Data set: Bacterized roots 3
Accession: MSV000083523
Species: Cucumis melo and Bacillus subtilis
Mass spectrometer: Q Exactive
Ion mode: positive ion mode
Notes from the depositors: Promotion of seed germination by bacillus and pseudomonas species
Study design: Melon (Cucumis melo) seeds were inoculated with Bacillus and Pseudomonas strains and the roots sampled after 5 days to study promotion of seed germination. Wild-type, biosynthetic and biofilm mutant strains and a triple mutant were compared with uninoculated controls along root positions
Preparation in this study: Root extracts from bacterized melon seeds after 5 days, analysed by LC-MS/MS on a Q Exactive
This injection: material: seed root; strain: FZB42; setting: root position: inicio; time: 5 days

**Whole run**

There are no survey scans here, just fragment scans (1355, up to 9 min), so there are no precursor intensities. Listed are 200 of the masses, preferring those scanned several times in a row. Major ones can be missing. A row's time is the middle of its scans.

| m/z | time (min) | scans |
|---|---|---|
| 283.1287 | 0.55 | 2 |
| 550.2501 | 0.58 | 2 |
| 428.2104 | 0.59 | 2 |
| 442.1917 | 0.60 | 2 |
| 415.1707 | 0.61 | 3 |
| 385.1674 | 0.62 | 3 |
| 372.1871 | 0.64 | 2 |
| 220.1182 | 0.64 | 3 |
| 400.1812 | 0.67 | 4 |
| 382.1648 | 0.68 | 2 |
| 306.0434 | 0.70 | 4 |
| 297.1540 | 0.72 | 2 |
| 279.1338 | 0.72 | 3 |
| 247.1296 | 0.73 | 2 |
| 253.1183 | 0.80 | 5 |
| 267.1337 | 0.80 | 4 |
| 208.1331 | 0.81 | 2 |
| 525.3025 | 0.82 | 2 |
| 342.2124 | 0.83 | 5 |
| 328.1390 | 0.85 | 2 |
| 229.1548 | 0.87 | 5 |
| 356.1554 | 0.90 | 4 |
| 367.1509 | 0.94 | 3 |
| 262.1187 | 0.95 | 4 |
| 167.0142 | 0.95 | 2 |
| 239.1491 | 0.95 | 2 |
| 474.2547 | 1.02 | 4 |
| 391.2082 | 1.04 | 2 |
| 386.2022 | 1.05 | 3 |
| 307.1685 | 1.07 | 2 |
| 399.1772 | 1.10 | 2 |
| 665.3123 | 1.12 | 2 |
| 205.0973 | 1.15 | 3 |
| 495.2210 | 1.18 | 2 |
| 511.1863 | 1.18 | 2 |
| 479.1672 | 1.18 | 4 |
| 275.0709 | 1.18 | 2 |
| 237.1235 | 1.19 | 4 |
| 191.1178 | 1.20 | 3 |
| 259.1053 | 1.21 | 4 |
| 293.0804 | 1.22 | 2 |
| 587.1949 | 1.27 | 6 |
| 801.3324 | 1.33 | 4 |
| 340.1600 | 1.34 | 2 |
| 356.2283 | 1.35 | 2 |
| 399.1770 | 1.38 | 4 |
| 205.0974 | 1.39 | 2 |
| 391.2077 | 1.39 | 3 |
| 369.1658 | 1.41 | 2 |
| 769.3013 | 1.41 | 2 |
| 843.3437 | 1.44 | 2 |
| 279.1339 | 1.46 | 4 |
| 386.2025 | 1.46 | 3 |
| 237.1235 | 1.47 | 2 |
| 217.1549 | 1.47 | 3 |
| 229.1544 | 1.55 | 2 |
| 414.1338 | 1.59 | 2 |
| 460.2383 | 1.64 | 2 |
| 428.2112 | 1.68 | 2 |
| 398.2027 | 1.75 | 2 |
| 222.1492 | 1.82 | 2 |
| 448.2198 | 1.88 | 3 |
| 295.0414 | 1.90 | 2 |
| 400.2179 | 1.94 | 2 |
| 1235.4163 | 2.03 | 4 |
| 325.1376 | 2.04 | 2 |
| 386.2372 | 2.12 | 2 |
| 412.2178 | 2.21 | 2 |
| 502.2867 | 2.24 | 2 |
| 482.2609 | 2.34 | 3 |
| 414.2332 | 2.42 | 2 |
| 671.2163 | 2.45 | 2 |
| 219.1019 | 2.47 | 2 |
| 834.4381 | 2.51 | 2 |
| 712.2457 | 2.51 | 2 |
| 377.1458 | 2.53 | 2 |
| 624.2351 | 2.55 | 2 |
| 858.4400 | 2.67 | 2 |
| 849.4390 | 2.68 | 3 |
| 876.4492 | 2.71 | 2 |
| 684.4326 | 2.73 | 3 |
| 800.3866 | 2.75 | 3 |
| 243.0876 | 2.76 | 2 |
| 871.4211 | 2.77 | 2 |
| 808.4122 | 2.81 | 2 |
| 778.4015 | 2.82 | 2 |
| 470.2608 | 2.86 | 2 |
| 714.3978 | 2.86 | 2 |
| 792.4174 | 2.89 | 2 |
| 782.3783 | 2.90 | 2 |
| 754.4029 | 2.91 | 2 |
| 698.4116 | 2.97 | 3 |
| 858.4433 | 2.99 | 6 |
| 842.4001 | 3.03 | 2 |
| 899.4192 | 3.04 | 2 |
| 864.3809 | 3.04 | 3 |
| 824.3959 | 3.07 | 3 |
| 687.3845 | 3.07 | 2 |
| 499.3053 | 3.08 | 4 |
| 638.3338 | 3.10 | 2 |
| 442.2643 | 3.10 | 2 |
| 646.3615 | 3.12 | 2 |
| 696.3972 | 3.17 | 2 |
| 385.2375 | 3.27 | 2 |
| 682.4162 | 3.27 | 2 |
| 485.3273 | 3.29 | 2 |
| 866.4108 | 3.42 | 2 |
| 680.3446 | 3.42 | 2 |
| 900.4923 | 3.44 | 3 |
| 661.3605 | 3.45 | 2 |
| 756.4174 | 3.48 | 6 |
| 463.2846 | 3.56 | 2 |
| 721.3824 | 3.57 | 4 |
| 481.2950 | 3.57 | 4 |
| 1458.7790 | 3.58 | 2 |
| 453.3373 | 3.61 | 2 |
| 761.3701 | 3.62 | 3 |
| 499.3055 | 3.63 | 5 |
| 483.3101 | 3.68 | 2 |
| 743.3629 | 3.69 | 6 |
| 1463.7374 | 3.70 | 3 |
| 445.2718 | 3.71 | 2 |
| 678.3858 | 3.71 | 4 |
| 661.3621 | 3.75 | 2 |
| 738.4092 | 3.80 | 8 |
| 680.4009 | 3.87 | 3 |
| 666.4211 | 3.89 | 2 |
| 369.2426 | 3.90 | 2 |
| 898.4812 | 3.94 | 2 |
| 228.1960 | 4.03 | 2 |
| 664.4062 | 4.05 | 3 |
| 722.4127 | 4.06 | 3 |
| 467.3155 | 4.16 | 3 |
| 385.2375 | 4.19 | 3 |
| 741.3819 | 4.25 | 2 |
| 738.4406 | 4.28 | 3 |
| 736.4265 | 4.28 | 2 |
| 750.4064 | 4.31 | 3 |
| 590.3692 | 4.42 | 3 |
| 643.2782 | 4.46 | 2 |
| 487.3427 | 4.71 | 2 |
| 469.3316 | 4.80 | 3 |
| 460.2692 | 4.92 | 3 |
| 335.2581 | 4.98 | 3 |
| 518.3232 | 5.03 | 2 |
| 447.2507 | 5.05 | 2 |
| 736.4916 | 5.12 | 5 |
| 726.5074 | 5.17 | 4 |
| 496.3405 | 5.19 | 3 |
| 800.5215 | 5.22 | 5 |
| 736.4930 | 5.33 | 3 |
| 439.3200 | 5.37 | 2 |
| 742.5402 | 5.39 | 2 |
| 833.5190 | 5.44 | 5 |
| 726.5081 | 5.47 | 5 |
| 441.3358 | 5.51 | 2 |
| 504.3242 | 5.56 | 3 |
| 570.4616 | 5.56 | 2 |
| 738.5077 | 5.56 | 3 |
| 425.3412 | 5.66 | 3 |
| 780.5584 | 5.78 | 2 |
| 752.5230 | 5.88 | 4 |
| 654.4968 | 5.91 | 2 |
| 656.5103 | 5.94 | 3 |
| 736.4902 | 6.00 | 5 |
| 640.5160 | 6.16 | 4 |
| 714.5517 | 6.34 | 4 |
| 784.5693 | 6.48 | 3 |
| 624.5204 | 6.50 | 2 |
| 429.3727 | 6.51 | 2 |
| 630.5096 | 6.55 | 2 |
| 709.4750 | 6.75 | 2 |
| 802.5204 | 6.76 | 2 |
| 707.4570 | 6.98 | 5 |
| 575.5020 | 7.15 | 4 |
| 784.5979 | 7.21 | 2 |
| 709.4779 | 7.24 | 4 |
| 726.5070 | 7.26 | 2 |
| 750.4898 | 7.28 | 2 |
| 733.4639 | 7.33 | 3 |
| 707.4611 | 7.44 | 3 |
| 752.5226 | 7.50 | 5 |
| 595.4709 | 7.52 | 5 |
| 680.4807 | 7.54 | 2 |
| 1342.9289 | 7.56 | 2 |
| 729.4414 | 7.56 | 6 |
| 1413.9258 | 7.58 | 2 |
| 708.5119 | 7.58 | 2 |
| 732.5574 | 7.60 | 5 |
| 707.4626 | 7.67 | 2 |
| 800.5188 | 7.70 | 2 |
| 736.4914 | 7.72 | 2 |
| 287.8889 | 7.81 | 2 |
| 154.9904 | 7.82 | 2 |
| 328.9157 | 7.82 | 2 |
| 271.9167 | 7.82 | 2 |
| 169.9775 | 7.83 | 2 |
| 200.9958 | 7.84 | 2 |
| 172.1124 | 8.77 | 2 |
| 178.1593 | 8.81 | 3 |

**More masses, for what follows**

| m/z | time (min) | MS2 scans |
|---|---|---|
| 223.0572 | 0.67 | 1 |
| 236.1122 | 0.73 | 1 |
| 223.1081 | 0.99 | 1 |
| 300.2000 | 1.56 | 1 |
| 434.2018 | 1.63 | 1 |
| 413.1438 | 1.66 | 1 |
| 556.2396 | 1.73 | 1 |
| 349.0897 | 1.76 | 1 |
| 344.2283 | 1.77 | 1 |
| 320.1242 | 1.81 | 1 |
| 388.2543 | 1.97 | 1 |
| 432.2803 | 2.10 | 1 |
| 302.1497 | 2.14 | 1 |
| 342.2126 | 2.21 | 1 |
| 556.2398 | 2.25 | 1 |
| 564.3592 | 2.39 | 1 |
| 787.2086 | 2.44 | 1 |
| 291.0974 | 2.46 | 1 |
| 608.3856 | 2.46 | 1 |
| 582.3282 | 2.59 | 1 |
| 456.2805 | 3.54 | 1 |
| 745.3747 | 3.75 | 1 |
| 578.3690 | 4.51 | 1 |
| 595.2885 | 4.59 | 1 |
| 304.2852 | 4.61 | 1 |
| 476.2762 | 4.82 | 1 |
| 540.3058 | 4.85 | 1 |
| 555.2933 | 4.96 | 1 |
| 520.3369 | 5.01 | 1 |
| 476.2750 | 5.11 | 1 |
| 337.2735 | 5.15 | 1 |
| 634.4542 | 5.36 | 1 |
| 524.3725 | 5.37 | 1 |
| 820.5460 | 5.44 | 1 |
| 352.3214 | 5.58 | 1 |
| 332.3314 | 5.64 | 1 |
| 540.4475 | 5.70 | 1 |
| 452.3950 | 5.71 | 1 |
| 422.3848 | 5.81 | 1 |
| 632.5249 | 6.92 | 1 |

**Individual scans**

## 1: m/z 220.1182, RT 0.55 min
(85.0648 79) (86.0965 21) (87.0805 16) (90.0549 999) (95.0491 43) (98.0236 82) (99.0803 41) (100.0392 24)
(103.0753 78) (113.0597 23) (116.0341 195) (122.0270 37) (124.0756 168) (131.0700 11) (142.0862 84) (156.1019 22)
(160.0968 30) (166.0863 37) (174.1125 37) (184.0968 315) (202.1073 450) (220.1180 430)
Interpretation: Putatively pantothenic acid (C9H17NO5, [M+H]+): CC(C)(CO)C(O)C(=O)NCCC(=O)O Stereochemistry is not determined. Class: Organic oxygen compounds / Organooxygen compounds.
Peak assignments: 220.1180: C9H18NO5+ (precursor); 202.1073: C9H16NO4+ (H2O lost); 184.0968: C9H14NO3+ (2 H2O lost); 174.1125: C8H16NO3+ (CH2O2 lost); 166.0863: C9H12NO2+ (3 H2O lost); 160.0968: C7H14NO3+ (C2H4O2 lost); 156.1019: C8H14NO2+ (CH2O2 + H2O lost); 142.0862: C7H12NO2+ (C2H6O3 lost); 131.0700: C6H11O3+ (C3H7NO2 lost); 124.0756: C7H10NO+; 116.0341: C4H6NO3+; 113.0597: C6H9O2+; 103.0753: C5H11O2+; 100.0392: C4H6NO2+; 98.0236: C4H4NO2+; 95.0491: C6H7O+; 90.0549: C3H8NO2+; 87.0805: C5H11O+; 86.0965: C5H12N+; 85.0648: C5H9O+

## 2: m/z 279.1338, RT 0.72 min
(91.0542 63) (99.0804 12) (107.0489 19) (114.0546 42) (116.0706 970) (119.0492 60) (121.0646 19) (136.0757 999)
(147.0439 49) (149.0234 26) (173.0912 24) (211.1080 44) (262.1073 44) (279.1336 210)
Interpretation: [M+H]+ of tyrosyl-proline (C14H18N2O4); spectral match. NC(Cc1ccc(O)cc1)C(=O)N1CCCC1C(=O)O. Compound class: Organic acids and derivatives > Carboxylic acids and derivatives.
Peak assignments: 279.1336: C14H19N2O4+ (precursor); 262.1073: C14H16NO4+ (NH3 lost); 147.0439: C9H7O2+; 136.0757: C8H10NO+ tyrosine immonium; 121.0646: C8H9O+; 119.0492: C8H7O+; 116.0706: C5H10NO2+; 114.0546: C5H8NO2+; 91.0542: C7H7+ benzyl/tropylium

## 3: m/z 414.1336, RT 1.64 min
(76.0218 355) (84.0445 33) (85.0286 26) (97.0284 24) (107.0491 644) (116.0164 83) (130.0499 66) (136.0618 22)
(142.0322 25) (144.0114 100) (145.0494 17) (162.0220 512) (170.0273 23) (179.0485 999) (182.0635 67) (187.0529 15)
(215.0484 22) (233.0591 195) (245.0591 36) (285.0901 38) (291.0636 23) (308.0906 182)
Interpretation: Tentatively S-(4-Hydroxybenzyl)glutathione, NC(CCC(=O)NC(CSCc1ccc(O)cc1)C(=O)NCC(=O)O)C(=O)O or a related isomer (C17H23N3O7S, [M+H]+). Class: Carboxylic acids and derivatives.
Peak assignments: 308.0906: C10H18N3O6S+; 182.0635: C9H12NOS+; 162.0220: C5H8NO3S+; 144.0114: C5H6NO2S+; 130.0499: C5H8NO3+; 116.0164: C4H6NOS+; 107.0491: C7H7O+; 76.0218: C2H6NS+
Possible structures for C17H23N3O7S [M+H]+ (probability): S-(4-Hydroxybenzyl)glutathione, NC(CCC(=O)NC(CSCc1ccc(O)cc1)C(=O)NCC(=O)O)C(=O)O (0.17); NC(CCC(=O)NC(CSCc1ccccc1O)C(=O)NCC(=O)O)C(=O)O (0.03); not listed (0.80)

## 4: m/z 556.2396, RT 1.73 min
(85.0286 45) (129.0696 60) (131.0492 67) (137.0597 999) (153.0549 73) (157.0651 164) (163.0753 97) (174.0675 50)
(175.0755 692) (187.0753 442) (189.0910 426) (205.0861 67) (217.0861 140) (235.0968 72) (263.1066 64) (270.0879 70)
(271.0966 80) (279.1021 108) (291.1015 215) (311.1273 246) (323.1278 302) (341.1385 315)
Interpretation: Level 2: C26H34O12 | [M+NH4]+ | COc1cc(C(O)C2COC(c3ccc(OC4OC(CO)C(O)C(O)C4O)c(OC)c3)C2CO)ccc1O No standard was run, so an isomer is possible. Belongs to Lignans, neolignans and related compounds > Lignan glycosides.
Peak assignments: 291.1015: C19H15O3+; 279.1021: C18H15O3+; 271.0966: C16H15O4+; 217.0861: C13H13O3+; 205.0861: C12H13O3+; 189.0910: C12H13O2+; 187.0753: C12H11O2+; 175.0755: C11H11O2+; 163.0753: C10H11O2+; 157.0651: C11H9O+; 153.0549: C8H9O3+; 137.0597: C8H9O2+

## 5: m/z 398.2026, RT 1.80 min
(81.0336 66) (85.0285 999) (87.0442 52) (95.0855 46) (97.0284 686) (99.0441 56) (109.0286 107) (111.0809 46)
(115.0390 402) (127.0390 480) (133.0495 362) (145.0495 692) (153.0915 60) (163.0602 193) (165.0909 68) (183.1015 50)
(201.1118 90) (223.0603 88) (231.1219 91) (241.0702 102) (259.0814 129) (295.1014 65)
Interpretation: Tentatively C=C(C)CCOC1OC(COC2OCC(O)C(O)C2O)C(O)C(O)C1O or a related isomer (C16H28O10, [M+NH4]+). Class: Fatty Acyls.
Peak assignments: 295.1014: C11H19O9+; 231.1219: C11H19O5+; 201.1118: C10H17O4+; 183.1015: C10H15O3+; 165.0909: C10H13O2+; 163.0602: C6H11O5+; 153.0915: C9H13O2+; 145.0495: C6H9O4+; 133.0495: C5H9O4+; 127.0390: C6H7O3+; 115.0390: C5H7O3+; 111.0809: C7H11O+; 109.0286: C6H5O2+; 99.0441: C5H7O2+; 97.0284: C5H5O2+; 95.0855: C7H11+; 87.0442: C4H7O2+; 85.0285: C4H5O2+; 81.0336: C5H5O+
Possible structures for C16H28O10 [M+NH4]+ (probability): C=C(C)CCOC1OC(COC2OCC(O)C(O)C2O)C(O)C(O)C1O (0.08); C=C(C)CCOC1OC(COC2OC(CO)C(O)C2O)C(O)C(O)C1O (0.05); CCC=CCOC1OC(COC2OCC(O)C(O)C2O)C(O)C(O)C1O (0.05); not listed (0.82)

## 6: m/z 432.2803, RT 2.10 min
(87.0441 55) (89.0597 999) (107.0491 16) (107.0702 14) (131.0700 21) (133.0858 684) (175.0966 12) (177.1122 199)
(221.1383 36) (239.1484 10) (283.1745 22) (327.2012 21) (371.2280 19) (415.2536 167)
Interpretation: [M+NH4]+ of C18H38O10, probably Nonaethylene glycol, OCCOCCOCCOCCOCCOCCOCCOCCOCCO. Class: Organooxygen compounds.
Peak assignments: 415.2536: C18H39O10+ (NH3 lost); 177.1122: C8H17O4+; 133.0858: C6H13O3+; 89.0597: C4H9O2+; 87.0441: C4H7O2+
Possible structures for C18H38O10 [M+NH4]+ (probability): Nonaethylene glycol, OCCOCCOCCOCCOCCOCCOCCOCCOCCO (0.88); not listed (0.12)

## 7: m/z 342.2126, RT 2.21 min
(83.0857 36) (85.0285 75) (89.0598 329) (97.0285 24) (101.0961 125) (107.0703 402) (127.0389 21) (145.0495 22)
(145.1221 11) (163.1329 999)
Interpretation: Likely CCCCOCCOCCOC1OC(CO)C(O)C(O)C1O or a close isomer (C14H28O8, [M+NH4]+). Class: Organooxygen compounds.
Peak assignments: 163.1329: C8H19O3+; 107.0703: C4H11O3+; 101.0961: C6H13O+; 89.0598: C4H9O2+; 85.0285: C4H5O2+

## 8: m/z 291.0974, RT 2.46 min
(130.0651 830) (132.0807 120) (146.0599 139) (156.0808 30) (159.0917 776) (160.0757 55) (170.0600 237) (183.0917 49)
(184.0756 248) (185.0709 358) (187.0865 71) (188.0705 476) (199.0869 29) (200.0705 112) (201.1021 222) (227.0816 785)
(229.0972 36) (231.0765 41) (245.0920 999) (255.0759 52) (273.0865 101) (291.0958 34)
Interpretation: [M+H]+ of C14H14N2O5; best candidate, uncertain: Malonyltryptophan, O=C(O)CC(=O)NC(Cc1c[nH]c2ccccc12)C(=O)O. Class: Carboxylic acids and derivatives.
Peak assignments: 291.0958: C14H15N2O5+ (precursor); 273.0865: C14H13N2O4+ (H2O lost); 255.0759: C14H11N2O3+ (2 H2O lost); 245.0920: C13H13N2O3+ (CH2O2 lost); 231.0765: C12H11N2O3+ (C2H4O2 lost); 227.0816: C13H11N2O2+ (CH2O2 + H2O lost); 201.1021: C12H13N2O+ (C2H2O4 lost); 200.0705: C12H10NO2+ (C2H5NO3 lost); 188.0705: C11H10NO2+; 187.0865: C11H11N2O+; 185.0709: C11H9N2O+; 184.0756: C12H10NO+; 183.0917: C12H11N2+; 170.0600: C11H8NO+; 160.0757: C10H10NO+; 159.0917: C10H11N2+; 146.0599: C9H8NO+; 132.0807: C9H10N+; 130.0651: C9H8N+
Possible structures for C14H14N2O5 [M+H]+ (probability): Malonyltryptophan, O=C(O)CC(=O)NC(Cc1c[nH]c2ccccc12)C(=O)O (0.68); not listed (0.32)

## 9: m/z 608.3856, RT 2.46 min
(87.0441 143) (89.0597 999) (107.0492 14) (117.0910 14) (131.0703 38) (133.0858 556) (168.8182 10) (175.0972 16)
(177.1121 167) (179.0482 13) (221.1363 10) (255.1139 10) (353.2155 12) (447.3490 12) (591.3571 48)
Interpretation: Tentative: HO-PEG13-OH (C26H54O14, [M+NH4]+), OCCOCCOCCOCCOCCOCCOCCOCCOCCOCCOCCOCCOCCO, or a close isomer.
Peak assignments: 177.1121: C8H17O4+; 133.0858: C6H13O3+; 117.0910: C6H13O2+; 89.0597: C4H9O2+; 87.0441: C4H7O2+

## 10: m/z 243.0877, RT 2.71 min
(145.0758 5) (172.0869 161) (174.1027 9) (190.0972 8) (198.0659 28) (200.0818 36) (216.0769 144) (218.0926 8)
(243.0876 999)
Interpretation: [M+H]+ of lumichrome (C12H10N4O2); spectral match. Cc1cc2nc3nc(O)nc(O)c3nc2cc1C. (Organoheterocyclic compounds / Pteridines and derivatives).
Peak assignments: 243.0876: C12H11N4O2+ (precursor); 216.0769: C11H10N3O2+ (HCN lost); 200.0818: C11H10N3O+ (HNCO lost); 198.0659: C11H8N3O+ (CH3NO lost); 172.0869: C10H10N3+ (C2HNO2 lost)

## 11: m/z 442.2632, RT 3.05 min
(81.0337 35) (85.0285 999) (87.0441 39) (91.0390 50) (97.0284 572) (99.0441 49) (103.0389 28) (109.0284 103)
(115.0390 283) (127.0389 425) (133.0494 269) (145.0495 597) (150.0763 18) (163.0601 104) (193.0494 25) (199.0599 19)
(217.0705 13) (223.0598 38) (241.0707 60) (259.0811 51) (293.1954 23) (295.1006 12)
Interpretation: [M+NH4]+ of 2-octoxy-6-[[(2S,3R,4S,5R)-3,4,5-trihydroxyoxan-2-yl]oxymethyl]oxane-3,4,5-triol (C19H36O10); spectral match. CCCCCCCCOC1OC(COC2OCC(O)C(O)C2O)C(O)C(O)C1O A positional isomer or stereoisomer could give the same spectrum. (Lipids and lipid-like molecules > Fatty Acyls).
Peak assignments: 293.1954: C14H29O6+; 241.0707: C11H13O6+; 223.0598: C11H11O5+; 217.0705: C9H13O6+; 199.0599: C9H11O5+; 193.0494: C10H9O4+; 163.0601: C6H11O5+; 150.0763: C5H12NO4+; 145.0495: C6H9O4+; 133.0494: C5H9O4+; 127.0389: C6H7O3+; 115.0390: C5H7O3+; 109.0284: C6H5O2+; 103.0389: C4H7O3+; 99.0441: C5H7O2+; 97.0284: C5H5O2+; 91.0390: C3H7O3+; 87.0441: C4H7O2+; 85.0285: C4H5O2+

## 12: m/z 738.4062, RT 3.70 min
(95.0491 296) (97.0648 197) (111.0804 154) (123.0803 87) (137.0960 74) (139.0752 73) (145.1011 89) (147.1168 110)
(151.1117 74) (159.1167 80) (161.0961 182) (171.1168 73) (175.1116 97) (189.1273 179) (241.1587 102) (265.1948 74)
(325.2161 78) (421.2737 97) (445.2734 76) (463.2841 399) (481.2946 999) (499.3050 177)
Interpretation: Cucurbitacin B 2-O-beta-D-glucoside, C38H56O13, [M+NH4]+, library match (level 2). SMILES CC(=O)OC(C)(C)C=CC(=O)C(C)(O)C1C(O)CC2(C)C3CC=C4C(CC(OC5OC(CO)C(O)C(O)C5O)C(=O)C4(C)C)C3(C)C(=O)CC12C Regioisomers cannot be ruled out by MS2. (Steroids and steroid derivatives).
Peak assignments: 481.2946: C30H41O5+; 421.2737: C28H37O3+; 325.2161: C22H29O2+; 265.1948: C20H25+; 241.1587: C17H21O+; 189.1273: C13H17O+; 175.1116: C12H15O+; 171.1168: C13H15+; 161.0961: C11H13O+; 159.1167: C12H15+; 151.1117: C10H15O+; 147.1168: C11H15+; 145.1011: C11H13+; 139.0752: C8H11O2+; 137.0960: C9H13O+; 123.0803: C8H11O+; 111.0804: C7H11O+; 97.0648: C6H9O+; 95.0491: C6H7O+

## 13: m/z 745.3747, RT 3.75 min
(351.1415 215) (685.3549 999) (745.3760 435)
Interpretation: Likely Arvenin II, CC(=O)OC(C)(C)CCC(=O)C(C)(O)C1C(O)CC2(C)C3CC=C4C(CC(OC5OC(CO)C(O)C(O)C5O)C(=O)C4(C)C)C3(C)C(=O)CC12C or a close isomer (C38H58O13, [M+Na]+). Class: Steroids and steroid derivatives.
Peak assignments: 745.3760: C38H58NaO13+ (precursor); 685.3549: C36H54NaO11+ (C2H4O2 lost); 351.1415: C16H24NaO7+
Possible structures for C38H58O13 [M+Na]+ (probability): Arvenin II, CC(=O)OC(C)(C)CCC(=O)C(C)(O)C1C(O)CC2(C)C3CC=C4C(CC(OC5OC(CO)C(O)C(O)C5O)C(=O)C4(C)C)C3(C)C(=O)CC12C (0.45); not listed (0.55)

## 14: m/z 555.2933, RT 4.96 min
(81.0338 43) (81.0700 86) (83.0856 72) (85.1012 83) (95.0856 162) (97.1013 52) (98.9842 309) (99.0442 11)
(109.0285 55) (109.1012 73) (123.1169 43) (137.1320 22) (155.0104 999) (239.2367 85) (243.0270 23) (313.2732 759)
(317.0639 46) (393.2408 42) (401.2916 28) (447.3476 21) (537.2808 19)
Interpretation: Likely the lipid LPI 16:0 (C25H49O12P, [M+H-H2O]+).
Peak assignments: 393.2408: C19H38O6P+; 317.0639: C9H18O10P+; 313.2732: C19H37O3+; 239.2367: C16H31O+; 155.0104: C3H8O5P+; 123.1169: C9H15+; 109.1012: C8H13+; 109.0285: C6H5O2+; 98.9842: H4O4P+; 97.1013: C7H13+; 95.0856: C7H11+; 85.1012: C6H13+; 83.0856: C6H11+; 81.0700: C6H9+; 81.0338: C5H5O+

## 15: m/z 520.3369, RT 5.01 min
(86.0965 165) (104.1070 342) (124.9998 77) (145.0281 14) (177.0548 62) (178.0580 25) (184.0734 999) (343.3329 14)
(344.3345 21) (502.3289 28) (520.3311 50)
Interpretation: LPC 18:2, C26H50NO7P, [M+H]+; lysophosphatidylcholine by its class-specific fragments.
Peak assignments: 184.0734: C5H15NO4P+; 177.0548: C10H9O3+; 124.9998: C2H6O4P+; 104.1070: C5H14NO+; 86.0965: C5H12N+

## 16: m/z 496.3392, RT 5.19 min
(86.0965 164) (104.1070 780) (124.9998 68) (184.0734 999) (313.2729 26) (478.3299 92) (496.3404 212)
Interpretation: Fragments are those of a lysophosphatidylcholine. Mass fits LPC 16:0, C24H50NO7P, as [M+H]+.
Peak assignments: 496.3404: C24H51NO7P+ (precursor); 478.3299: C24H49NO6P+ (H2O lost); 184.0734: C5H15NO4P+; 124.9998: C2H6O4P+; 104.1070: C5H14NO+; 86.0965: C5H12N+

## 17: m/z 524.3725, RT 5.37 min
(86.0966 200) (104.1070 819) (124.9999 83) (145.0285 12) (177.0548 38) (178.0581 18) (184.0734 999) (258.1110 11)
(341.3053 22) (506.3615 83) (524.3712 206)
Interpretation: Level 3: LPC 18:0 | C26H54NO7P | [M+H]+. The spectrum gives chain length, not branching or attachment site.
Peak assignments: 524.3712: C26H55NO7P+ (precursor); 506.3615: C26H53NO6P+ (H2O lost); 184.0734: C5H15NO4P+; 124.9999: C2H6O4P+; 104.1070: C5H14NO+; 86.0966: C5H12N+

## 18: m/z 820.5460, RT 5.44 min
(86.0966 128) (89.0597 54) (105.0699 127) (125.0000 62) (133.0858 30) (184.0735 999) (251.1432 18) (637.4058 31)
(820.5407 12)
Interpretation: Likely the lipid PC 38:7;O (C46H78NO9P, [M+H]+).
Peak assignments: 820.5407: C46H79NO9P+ (precursor); 184.0735: C5H15NO4P+; 125.0000: C2H6O4P+; 105.0699: C8H9+; 86.0966: C5H12N+

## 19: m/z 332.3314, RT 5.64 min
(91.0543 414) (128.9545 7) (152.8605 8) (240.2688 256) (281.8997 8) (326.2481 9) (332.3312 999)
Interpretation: Likely Benzyl-dimethyl-tetradecylammonium, CCCCCCCCCCCCCC[N+](C)(C)Cc1ccccc1 or a close isomer (C23H42N, [M]+). Class: Benzene and substituted derivatives.
Peak assignments: 332.3312: C23H42N+ (precursor); 240.2688: C16H34N+ (C7H8 lost); 91.0543: C7H7+
Possible structures for C23H42N [M]+ (probability): Benzyl-dimethyl-tetradecylammonium, CCCCCCCCCCCCCC[N+](C)(C)Cc1ccccc1 (0.46); not listed (0.54)

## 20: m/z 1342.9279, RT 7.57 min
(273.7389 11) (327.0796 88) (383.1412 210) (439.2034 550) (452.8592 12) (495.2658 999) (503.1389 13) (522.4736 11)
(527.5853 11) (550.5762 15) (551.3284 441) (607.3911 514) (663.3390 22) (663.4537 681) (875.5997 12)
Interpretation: [2M+NH4]+ of C42H63O4P; best candidate, uncertain: Tris(2,4-di-tert-butylphenyl)phosphate, CC(C)(C)c1ccc(OP(=O)(Oc2ccc(C(C)(C)C)cc2C(C)(C)C)Oc2ccc(C(C)(C)C)cc2C(C)(C)C)c(C(C)(C)C)c1. This ion alone may not settle the call.

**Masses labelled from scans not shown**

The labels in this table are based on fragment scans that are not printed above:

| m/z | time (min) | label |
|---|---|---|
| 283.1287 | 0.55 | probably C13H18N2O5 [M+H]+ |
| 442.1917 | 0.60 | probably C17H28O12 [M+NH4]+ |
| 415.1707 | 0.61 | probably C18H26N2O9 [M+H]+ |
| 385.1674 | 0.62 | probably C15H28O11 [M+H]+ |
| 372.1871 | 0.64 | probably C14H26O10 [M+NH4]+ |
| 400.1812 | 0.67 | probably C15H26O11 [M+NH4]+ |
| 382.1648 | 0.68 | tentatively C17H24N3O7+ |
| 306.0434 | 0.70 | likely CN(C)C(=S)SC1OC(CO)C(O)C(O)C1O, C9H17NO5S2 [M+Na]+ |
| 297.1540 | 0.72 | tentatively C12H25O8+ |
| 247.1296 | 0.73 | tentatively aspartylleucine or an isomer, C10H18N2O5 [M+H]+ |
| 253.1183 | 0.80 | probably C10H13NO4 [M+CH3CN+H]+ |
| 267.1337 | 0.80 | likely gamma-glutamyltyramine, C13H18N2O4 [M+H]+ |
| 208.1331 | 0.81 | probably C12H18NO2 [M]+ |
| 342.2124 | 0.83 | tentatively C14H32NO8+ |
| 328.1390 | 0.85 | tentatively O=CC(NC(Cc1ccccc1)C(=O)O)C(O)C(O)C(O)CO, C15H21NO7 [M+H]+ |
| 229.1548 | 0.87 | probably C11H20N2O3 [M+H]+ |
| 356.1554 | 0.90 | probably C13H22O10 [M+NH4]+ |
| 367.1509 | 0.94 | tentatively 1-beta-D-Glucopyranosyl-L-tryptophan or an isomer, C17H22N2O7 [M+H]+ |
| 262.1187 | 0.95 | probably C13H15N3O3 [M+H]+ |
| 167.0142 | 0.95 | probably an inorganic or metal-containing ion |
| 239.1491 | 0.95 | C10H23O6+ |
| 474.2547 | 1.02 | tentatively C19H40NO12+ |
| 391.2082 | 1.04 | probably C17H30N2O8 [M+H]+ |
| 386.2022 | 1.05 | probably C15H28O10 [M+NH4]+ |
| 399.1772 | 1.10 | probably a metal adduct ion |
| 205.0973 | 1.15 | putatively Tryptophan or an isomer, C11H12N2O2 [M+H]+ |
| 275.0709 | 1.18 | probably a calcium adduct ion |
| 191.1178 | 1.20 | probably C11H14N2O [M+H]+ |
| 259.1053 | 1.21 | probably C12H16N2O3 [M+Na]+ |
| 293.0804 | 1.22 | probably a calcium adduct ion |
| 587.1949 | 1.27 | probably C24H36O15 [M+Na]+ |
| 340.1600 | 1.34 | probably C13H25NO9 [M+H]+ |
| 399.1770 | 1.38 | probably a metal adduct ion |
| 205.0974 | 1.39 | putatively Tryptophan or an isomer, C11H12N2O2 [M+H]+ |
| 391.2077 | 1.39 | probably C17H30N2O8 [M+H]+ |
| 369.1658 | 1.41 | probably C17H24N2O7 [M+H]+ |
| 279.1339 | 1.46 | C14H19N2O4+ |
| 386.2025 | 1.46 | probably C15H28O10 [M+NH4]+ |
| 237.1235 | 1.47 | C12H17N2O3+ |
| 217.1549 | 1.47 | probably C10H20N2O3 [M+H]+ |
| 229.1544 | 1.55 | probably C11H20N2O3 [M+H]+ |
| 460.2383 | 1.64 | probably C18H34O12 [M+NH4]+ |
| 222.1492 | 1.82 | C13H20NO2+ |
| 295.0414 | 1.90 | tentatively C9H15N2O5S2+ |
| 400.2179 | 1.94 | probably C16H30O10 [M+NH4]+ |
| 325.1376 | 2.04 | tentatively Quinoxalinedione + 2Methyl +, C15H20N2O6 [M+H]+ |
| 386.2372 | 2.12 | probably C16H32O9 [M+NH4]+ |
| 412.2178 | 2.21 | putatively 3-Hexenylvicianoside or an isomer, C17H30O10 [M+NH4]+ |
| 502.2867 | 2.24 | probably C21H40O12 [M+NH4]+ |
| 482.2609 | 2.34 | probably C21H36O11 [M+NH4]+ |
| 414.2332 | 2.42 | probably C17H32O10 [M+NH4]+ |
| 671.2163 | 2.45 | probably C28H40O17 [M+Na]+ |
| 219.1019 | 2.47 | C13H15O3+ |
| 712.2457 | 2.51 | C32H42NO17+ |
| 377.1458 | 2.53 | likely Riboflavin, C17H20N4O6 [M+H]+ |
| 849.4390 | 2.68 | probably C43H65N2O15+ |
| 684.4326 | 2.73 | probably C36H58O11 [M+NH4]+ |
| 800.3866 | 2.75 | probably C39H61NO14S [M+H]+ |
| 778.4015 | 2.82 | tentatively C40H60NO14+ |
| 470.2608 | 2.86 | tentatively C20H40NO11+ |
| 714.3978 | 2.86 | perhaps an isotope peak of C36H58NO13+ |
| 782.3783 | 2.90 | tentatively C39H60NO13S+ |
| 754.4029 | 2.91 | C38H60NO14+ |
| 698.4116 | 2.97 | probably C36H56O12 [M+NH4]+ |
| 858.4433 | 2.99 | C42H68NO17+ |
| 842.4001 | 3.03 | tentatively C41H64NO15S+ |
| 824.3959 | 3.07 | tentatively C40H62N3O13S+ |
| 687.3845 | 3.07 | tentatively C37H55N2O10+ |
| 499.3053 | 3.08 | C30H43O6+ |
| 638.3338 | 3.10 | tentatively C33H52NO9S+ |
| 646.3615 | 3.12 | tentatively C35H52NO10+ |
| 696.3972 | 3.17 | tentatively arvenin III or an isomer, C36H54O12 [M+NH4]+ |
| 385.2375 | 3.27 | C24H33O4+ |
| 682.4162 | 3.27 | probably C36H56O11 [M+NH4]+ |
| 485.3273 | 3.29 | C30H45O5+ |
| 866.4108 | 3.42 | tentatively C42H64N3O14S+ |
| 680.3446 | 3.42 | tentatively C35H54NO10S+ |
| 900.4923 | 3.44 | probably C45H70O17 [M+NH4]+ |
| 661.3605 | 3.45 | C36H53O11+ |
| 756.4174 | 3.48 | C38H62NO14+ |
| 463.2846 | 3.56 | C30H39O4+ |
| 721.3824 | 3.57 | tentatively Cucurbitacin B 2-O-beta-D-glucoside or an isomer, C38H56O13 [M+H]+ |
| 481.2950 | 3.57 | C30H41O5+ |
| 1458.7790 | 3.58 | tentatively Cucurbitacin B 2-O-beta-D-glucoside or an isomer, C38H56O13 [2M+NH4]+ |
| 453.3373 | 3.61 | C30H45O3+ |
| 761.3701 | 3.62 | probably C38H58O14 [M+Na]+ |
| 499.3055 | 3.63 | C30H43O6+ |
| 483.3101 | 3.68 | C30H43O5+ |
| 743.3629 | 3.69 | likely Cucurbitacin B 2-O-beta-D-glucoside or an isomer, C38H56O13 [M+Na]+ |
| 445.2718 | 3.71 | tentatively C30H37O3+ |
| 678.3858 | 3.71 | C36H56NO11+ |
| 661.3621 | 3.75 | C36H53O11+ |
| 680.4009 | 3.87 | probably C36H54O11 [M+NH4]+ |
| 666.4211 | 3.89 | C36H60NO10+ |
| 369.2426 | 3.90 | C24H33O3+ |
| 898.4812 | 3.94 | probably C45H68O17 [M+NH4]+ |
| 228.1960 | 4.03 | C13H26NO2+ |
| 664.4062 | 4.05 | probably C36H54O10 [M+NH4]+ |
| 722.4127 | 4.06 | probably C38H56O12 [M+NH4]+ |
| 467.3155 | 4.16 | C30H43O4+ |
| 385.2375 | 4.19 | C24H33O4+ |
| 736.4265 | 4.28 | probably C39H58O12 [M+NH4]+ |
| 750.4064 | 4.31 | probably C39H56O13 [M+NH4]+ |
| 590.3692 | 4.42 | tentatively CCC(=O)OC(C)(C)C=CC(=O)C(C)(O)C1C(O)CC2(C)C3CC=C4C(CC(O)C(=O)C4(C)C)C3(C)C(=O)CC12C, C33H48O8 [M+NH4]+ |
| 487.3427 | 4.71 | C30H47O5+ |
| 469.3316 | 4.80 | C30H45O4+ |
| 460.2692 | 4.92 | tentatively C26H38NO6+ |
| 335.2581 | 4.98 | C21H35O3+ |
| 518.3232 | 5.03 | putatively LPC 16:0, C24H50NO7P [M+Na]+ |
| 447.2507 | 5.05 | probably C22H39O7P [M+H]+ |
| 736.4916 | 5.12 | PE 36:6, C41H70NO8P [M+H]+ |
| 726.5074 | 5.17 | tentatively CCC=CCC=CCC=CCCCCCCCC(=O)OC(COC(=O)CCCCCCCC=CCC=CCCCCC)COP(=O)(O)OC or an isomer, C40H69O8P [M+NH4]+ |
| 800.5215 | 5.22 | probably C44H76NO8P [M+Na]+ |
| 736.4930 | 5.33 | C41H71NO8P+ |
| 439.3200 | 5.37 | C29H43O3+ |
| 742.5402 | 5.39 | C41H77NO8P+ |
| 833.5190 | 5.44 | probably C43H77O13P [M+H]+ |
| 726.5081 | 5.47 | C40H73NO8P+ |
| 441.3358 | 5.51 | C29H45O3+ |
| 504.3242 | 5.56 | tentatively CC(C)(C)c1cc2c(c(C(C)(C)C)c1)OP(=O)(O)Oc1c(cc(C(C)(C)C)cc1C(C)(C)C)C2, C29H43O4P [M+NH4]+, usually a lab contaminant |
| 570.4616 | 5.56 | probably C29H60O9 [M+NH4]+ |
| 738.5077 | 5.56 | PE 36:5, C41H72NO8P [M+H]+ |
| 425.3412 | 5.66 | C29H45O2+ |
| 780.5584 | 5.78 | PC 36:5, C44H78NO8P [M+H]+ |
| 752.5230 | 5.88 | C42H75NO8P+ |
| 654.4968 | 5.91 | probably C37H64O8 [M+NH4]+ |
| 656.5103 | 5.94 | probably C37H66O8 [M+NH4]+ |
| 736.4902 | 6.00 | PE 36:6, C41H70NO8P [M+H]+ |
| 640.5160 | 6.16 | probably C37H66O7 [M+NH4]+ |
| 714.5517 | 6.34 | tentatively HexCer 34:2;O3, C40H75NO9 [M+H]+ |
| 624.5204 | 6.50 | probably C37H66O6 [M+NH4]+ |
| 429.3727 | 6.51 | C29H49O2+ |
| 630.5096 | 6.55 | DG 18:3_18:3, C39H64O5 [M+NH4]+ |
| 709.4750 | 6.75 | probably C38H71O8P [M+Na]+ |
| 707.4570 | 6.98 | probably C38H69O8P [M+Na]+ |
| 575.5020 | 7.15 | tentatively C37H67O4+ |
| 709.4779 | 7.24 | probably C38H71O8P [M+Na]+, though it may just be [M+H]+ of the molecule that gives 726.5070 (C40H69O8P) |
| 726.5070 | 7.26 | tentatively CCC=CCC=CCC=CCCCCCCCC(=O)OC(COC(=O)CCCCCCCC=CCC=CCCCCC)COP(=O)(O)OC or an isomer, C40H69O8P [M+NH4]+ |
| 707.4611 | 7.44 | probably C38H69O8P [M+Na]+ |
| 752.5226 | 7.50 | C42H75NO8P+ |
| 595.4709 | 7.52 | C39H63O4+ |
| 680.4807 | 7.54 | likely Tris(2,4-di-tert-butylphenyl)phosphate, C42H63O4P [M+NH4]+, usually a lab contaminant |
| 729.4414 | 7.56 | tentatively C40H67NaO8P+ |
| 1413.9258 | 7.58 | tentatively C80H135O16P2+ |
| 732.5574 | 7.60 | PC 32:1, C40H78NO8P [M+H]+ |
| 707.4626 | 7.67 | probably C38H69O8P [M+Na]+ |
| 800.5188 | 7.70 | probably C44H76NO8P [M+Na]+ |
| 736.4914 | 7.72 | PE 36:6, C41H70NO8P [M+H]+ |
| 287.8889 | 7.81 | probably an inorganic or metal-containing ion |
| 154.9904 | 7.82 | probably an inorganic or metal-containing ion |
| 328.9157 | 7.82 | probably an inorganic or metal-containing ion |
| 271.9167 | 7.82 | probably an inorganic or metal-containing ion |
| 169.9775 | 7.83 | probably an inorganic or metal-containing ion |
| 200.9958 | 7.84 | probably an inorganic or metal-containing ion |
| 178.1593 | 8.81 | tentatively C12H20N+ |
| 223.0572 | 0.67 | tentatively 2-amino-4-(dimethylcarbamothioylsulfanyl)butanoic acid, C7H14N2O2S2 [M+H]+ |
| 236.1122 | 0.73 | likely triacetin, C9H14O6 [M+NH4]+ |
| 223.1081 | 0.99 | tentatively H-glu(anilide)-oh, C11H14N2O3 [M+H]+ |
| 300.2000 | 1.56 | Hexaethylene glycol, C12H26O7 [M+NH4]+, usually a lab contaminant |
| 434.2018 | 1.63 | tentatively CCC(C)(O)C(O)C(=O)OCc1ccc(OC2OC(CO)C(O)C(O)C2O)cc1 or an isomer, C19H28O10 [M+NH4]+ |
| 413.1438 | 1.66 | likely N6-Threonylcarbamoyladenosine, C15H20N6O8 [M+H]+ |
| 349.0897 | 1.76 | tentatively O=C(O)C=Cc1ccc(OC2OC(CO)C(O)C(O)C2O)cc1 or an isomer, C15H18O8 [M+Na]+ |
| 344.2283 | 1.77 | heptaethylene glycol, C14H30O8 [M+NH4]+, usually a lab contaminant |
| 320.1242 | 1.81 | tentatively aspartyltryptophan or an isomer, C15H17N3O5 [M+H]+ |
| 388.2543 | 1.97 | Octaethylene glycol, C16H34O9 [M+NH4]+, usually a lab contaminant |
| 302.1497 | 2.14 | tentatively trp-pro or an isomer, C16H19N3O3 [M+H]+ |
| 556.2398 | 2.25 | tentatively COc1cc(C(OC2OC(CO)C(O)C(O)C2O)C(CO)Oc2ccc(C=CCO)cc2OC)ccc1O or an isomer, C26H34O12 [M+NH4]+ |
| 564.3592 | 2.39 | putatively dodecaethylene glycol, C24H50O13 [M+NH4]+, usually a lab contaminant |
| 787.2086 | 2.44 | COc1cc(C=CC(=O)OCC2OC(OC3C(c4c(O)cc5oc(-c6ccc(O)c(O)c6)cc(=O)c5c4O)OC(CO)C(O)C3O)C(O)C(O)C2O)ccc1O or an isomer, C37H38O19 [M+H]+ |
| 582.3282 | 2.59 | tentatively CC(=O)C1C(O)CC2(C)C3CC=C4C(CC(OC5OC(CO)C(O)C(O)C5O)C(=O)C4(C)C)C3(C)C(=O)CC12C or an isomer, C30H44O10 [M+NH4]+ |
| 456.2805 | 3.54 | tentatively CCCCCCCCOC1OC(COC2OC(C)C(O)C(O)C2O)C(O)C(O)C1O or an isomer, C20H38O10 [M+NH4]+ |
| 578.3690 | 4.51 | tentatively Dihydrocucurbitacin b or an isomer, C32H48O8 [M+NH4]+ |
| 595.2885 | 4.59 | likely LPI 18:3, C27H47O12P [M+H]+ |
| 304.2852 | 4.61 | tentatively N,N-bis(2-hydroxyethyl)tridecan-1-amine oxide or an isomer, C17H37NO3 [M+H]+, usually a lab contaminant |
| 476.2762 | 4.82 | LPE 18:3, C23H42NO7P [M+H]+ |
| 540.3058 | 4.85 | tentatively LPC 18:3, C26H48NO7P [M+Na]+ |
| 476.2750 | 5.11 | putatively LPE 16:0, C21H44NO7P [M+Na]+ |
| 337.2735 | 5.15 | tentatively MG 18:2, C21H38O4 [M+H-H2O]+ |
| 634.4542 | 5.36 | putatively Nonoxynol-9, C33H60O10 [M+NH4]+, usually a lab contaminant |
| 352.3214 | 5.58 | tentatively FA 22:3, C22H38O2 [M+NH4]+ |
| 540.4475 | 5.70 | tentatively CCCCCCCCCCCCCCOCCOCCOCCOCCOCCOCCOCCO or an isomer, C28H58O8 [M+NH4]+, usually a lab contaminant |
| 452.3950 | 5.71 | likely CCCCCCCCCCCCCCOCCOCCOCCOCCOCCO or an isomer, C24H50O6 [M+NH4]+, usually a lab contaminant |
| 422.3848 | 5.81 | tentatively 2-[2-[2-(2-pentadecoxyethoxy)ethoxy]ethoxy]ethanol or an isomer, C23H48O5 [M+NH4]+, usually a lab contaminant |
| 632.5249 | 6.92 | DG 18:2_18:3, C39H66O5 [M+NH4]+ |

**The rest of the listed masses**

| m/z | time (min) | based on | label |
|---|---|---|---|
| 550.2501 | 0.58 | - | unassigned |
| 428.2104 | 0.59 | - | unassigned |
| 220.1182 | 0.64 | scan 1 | putatively pantothenic acid, C9H17NO5 [M+H]+ |
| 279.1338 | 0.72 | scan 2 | putatively tyrosyl-proline, C14H18N2O4 [M+H]+ |
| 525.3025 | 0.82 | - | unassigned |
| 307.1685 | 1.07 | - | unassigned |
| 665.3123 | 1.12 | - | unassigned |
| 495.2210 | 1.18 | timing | probably [2M+Na]+ of the molecule that gives 259.1053 (C12H16N2O3) |
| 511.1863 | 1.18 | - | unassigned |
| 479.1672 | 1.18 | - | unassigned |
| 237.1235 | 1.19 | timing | probably [M+H]+ of the molecule that gives 259.1053 (C12H16N2O3) |
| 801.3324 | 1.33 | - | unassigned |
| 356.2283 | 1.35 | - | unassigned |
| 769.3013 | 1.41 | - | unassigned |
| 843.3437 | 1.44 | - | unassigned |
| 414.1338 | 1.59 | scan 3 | tentatively S-(4-Hydroxybenzyl)glutathione or an isomer, C17H23N3O7S [M+H]+ |
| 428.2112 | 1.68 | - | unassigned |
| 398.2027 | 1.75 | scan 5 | tentatively C=C(C)CCOC1OC(COC2OCC(O)C(O)C2O)C(O)C(O)C1O or an isomer, C16H28O10 [M+NH4]+ |
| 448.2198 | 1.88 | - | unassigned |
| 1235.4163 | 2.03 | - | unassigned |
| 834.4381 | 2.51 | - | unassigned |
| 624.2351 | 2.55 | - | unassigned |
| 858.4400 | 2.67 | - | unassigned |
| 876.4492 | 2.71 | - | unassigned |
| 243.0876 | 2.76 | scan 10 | putatively lumichrome, C12H10N4O2 [M+H]+ |
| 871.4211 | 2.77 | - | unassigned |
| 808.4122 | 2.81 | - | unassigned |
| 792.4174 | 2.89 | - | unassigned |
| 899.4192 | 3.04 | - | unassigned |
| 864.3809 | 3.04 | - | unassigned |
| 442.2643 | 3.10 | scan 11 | putatively 2-octoxy-6-[[(2S,3R,4S,5R)-3,4,5-trihydroxyoxan-2-yl]oxymethyl]oxane-3,4,5-triol or an isomer, C19H36O10 [M+NH4]+ |
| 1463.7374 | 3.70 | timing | probably [2M+Na]+ of the molecule that gives 743.3629 (likely Cucurbitacin B 2-O-beta-D-glucoside or an isomer) |
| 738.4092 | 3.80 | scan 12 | putatively Cucurbitacin B 2-O-beta-D-glucoside or an isomer, C38H56O13 [M+NH4]+ |
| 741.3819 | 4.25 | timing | probably [M+Na]+ of the molecule that gives 736.4265 (C39H58O12) |
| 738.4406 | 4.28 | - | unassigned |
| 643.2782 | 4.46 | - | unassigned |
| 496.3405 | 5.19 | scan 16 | LPC 16:0, C24H50NO7P [M+H]+ |
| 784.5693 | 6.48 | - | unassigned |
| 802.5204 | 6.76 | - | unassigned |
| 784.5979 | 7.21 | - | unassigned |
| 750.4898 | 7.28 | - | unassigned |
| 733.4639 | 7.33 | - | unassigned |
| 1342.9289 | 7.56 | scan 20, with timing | probably [2M+NH4]+ of the molecule that gives 680.4807 (likely Tris(2,4-di-tert-butylphenyl)phosphate), usually a lab contaminant |
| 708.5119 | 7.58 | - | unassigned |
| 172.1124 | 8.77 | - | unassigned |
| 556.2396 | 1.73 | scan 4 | putatively COc1cc(C(O)C2COC(c3ccc(OC4OC(CO)C(O)C(O)C4O)c(OC)c3)C2CO)ccc1O or an isomer, C26H34O12 [M+NH4]+ |
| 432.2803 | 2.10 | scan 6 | likely Nonaethylene glycol, C18H38O10 [M+NH4]+, usually a lab contaminant |
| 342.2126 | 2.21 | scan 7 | likely CCCCOCCOCCOC1OC(CO)C(O)C(O)C1O or an isomer, C14H28O8 [M+NH4]+, usually a lab contaminant |
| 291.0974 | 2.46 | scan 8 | tentatively Malonyltryptophan, C14H14N2O5 [M+H]+ |
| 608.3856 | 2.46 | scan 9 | tentatively HO-PEG13-OH or an isomer, C26H54O14 [M+NH4]+, usually a lab contaminant |
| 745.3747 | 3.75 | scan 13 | likely Arvenin II or an isomer, C38H58O13 [M+Na]+ |
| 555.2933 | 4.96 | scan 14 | likely LPI 16:0, C25H49O12P [M+H-H2O]+ |
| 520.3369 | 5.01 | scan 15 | LPC 18:2, C26H50NO7P [M+H]+ |
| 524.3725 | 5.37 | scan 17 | LPC 18:0, C26H54NO7P [M+H]+ |
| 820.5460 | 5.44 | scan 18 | likely PC 38:7;O, C46H78NO9P [M+H]+ |
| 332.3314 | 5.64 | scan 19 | likely Benzyl-dimethyl-tetradecylammonium or an isomer, C23H42N [M]+, usually a lab contaminant |

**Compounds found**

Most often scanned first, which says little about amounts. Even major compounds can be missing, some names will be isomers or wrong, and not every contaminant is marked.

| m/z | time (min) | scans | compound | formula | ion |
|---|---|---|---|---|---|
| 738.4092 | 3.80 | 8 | putatively Cucurbitacin B 2-O-beta-D-glucoside or an isomer | C38H56O13 | [M+NH4]+ |
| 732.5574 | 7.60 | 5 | PC 32:1 | C40H78NO8P | [M+H]+ |
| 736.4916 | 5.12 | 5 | PE 36:6 | C41H70NO8P | [M+H]+ |
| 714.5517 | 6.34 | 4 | tentatively HexCer 34:2;O3 | C40H75NO9 | [M+H]+ |
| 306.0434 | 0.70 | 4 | likely CN(C)C(=S)SC1OC(CO)C(O)C(O)C1O | C9H17NO5S2 | [M+Na]+ |
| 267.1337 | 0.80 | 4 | likely gamma-glutamyltyramine | C13H18N2O4 | [M+H]+ |
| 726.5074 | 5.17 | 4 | tentatively CCC=CCC=CCC=CCCCCCCCC(=O)OC(COC(=O)CCCCCCCC=CCC=CCCCCC)COP(=O)(O)OC or an isomer | C40H69O8P | [M+NH4]+ |
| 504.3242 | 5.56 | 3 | tentatively CC(C)(C)c1cc2c(c(C(C)(C)C)c1)OP(=O)(O)Oc1c(cc(C(C)(C)C)cc1C(C)(C)C)C2, usually a lab contaminant | C29H43O4P | [M+NH4]+ |
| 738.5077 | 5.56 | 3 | PE 36:5 | C41H72NO8P | [M+H]+ |
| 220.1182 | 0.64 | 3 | putatively pantothenic acid | C9H17NO5 | [M+H]+ |
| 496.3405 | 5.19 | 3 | LPC 16:0 | C24H50NO7P | [M+H]+ |
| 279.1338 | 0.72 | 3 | putatively tyrosyl-proline | C14H18N2O4 | [M+H]+ |
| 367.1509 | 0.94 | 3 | tentatively 1-beta-D-Glucopyranosyl-L-tryptophan or an isomer | C17H22N2O7 | [M+H]+ |
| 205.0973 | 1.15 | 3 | putatively Tryptophan or an isomer | C11H12N2O2 | [M+H]+ |
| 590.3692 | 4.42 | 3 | tentatively CCC(=O)OC(C)(C)C=CC(=O)C(C)(O)C1C(O)CC2(C)C3CC=C4C(CC(O)C(=O)C4(C)C)C3(C)C(=O)CC12C | C33H48O8 | [M+NH4]+ |
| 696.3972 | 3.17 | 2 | tentatively arvenin III or an isomer | C36H54O12 | [M+NH4]+ |
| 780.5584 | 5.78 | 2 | PC 36:5 | C44H78NO8P | [M+H]+ |
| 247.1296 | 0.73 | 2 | tentatively aspartylleucine or an isomer | C10H18N2O5 | [M+H]+ |
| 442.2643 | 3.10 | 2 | putatively 2-octoxy-6-[[(2S,3R,4S,5R)-3,4,5-trihydroxyoxan-2-yl]oxymethyl]oxane-3,4,5-triol or an isomer | C19H36O10 | [M+NH4]+ |
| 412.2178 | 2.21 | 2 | putatively 3-Hexenylvicianoside or an isomer | C17H30O10 | [M+NH4]+ |
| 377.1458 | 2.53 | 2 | likely Riboflavin | C17H20N4O6 | [M+H]+ |
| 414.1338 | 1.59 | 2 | tentatively S-(4-Hydroxybenzyl)glutathione or an isomer | C17H23N3O7S | [M+H]+ |
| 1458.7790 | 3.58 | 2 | tentatively Cucurbitacin B 2-O-beta-D-glucoside or an isomer | C38H56O13 | [2M+NH4]+ |
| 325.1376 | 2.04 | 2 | tentatively Quinoxalinedione + 2Methyl + | C15H20N2O6 | [M+H]+ |
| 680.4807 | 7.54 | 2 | likely Tris(2,4-di-tert-butylphenyl)phosphate, usually a lab contaminant | C42H63O4P | [M+NH4]+ |
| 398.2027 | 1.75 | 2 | tentatively C=C(C)CCOC1OC(COC2OCC(O)C(O)C2O)C(O)C(O)C1O or an isomer | C16H28O10 | [M+NH4]+ |
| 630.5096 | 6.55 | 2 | DG 18:3_18:3 | C39H64O5 | [M+NH4]+ |
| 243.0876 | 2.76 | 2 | putatively lumichrome | C12H10N4O2 | [M+H]+ |
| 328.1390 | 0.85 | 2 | tentatively O=CC(NC(Cc1ccccc1)C(=O)O)C(O)C(O)C(O)CO | C15H21NO7 | [M+H]+ |
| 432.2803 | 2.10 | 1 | likely Nonaethylene glycol, usually a lab contaminant | C18H38O10 | [M+NH4]+ |
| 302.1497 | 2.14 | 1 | tentatively trp-pro or an isomer | C16H19N3O3 | [M+H]+ |
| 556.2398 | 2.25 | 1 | tentatively COc1cc(C(OC2OC(CO)C(O)C(O)C2O)C(CO)Oc2ccc(C=CCO)cc2OC)ccc1O or an isomer | C26H34O12 | [M+NH4]+ |
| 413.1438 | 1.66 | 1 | likely N6-Threonylcarbamoyladenosine | C15H20N6O8 | [M+H]+ |
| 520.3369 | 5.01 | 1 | LPC 18:2 | C26H50NO7P | [M+H]+ |
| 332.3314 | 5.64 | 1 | likely Benzyl-dimethyl-tetradecylammonium or an isomer, usually a lab contaminant | C23H42N | [M]+ |
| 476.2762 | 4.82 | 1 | LPE 18:3 | C23H42NO7P | [M+H]+ |
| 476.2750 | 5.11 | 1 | putatively LPE 16:0 | C21H44NO7P | [M+Na]+ |
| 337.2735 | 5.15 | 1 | tentatively MG 18:2 | C21H38O4 | [M+H-H2O]+ |
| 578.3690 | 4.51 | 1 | tentatively Dihydrocucurbitacin b or an isomer | C32H48O8 | [M+NH4]+ |
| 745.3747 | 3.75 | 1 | likely Arvenin II or an isomer | C38H58O13 | [M+Na]+ |
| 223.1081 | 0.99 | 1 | tentatively H-glu(anilide)-oh | C11H14N2O3 | [M+H]+ |
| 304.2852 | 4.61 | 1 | tentatively N,N-bis(2-hydroxyethyl)tridecan-1-amine oxide or an isomer, usually a lab contaminant | C17H37NO3 | [M+H]+ |
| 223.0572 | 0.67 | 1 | tentatively 2-amino-4-(dimethylcarbamothioylsulfanyl)butanoic acid | C7H14N2O2S2 | [M+H]+ |
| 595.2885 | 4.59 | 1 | likely LPI 18:3 | C27H47O12P | [M+H]+ |
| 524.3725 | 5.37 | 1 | LPC 18:0 | C26H54NO7P | [M+H]+ |
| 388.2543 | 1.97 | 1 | Octaethylene glycol, usually a lab contaminant | C16H34O9 | [M+NH4]+ |
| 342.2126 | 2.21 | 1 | likely CCCCOCCOCCOC1OC(CO)C(O)C(O)C1O or an isomer, usually a lab contaminant | C14H28O8 | [M+NH4]+ |
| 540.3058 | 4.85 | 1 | tentatively LPC 18:3 | C26H48NO7P | [M+Na]+ |
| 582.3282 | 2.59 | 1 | tentatively CC(=O)C1C(O)CC2(C)C3CC=C4C(CC(OC5OC(CO)C(O)C(O)C5O)C(=O)C4(C)C)C3(C)C(=O)CC12C or an isomer | C30H44O10 | [M+NH4]+ |
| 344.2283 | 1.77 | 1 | heptaethylene glycol, usually a lab contaminant | C14H30O8 | [M+NH4]+ |
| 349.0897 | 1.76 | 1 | tentatively O=C(O)C=Cc1ccc(OC2OC(CO)C(O)C(O)C2O)cc1 or an isomer | C15H18O8 | [M+Na]+ |
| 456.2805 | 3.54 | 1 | tentatively CCCCCCCCOC1OC(COC2OC(C)C(O)C(O)C2O)C(O)C(O)C1O or an isomer | C20H38O10 | [M+NH4]+ |
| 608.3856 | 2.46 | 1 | tentatively HO-PEG13-OH or an isomer, usually a lab contaminant | C26H54O14 | [M+NH4]+ |
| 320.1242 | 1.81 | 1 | tentatively aspartyltryptophan or an isomer | C15H17N3O5 | [M+H]+ |
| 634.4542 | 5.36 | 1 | putatively Nonoxynol-9, usually a lab contaminant | C33H60O10 | [M+NH4]+ |
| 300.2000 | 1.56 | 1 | Hexaethylene glycol, usually a lab contaminant | C12H26O7 | [M+NH4]+ |
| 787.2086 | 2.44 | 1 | COc1cc(C=CC(=O)OCC2OC(OC3C(c4c(O)cc5oc(-c6ccc(O)c(O)c6)cc(=O)c5c4O)OC(CO)C(O)C3O)C(O)C(O)C2O)ccc1O or an isomer | C37H38O19 | [M+H]+ |
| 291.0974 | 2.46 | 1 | tentatively Malonyltryptophan | C14H14N2O5 | [M+H]+ |
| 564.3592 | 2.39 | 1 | putatively dodecaethylene glycol, usually a lab contaminant | C24H50O13 | [M+NH4]+ |
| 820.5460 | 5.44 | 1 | likely PC 38:7;O | C46H78NO9P | [M+H]+ |
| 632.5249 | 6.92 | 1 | DG 18:2_18:3 | C39H66O5 | [M+NH4]+ |
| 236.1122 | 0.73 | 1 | likely triacetin | C9H14O6 | [M+NH4]+ |
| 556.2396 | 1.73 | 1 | putatively COc1cc(C(O)C2COC(c3ccc(OC4OC(CO)C(O)C(O)C4O)c(OC)c3)C2CO)ccc1O or an isomer | C26H34O12 | [M+NH4]+ |
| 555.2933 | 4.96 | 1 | likely LPI 16:0 | C25H49O12P | [M+H-H2O]+ |
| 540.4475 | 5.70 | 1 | tentatively CCCCCCCCCCCCCCOCCOCCOCCOCCOCCOCCOCCO or an isomer, usually a lab contaminant | C28H58O8 | [M+NH4]+ |
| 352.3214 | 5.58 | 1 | tentatively FA 22:3 | C22H38O2 | [M+NH4]+ |
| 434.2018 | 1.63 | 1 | tentatively CCC(C)(O)C(O)C(=O)OCc1ccc(OC2OC(CO)C(O)C(O)C2O)cc1 or an isomer | C19H28O10 | [M+NH4]+ |
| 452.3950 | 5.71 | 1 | likely CCCCCCCCCCCCCCOCCOCCOCCOCCOCCO or an isomer, usually a lab contaminant | C24H50O6 | [M+NH4]+ |
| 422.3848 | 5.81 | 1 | tentatively 2-[2-[2-(2-pentadecoxyethoxy)ethoxy]ethoxy]ethanol or an isomer, usually a lab contaminant | C23H48O5 | [M+NH4]+ |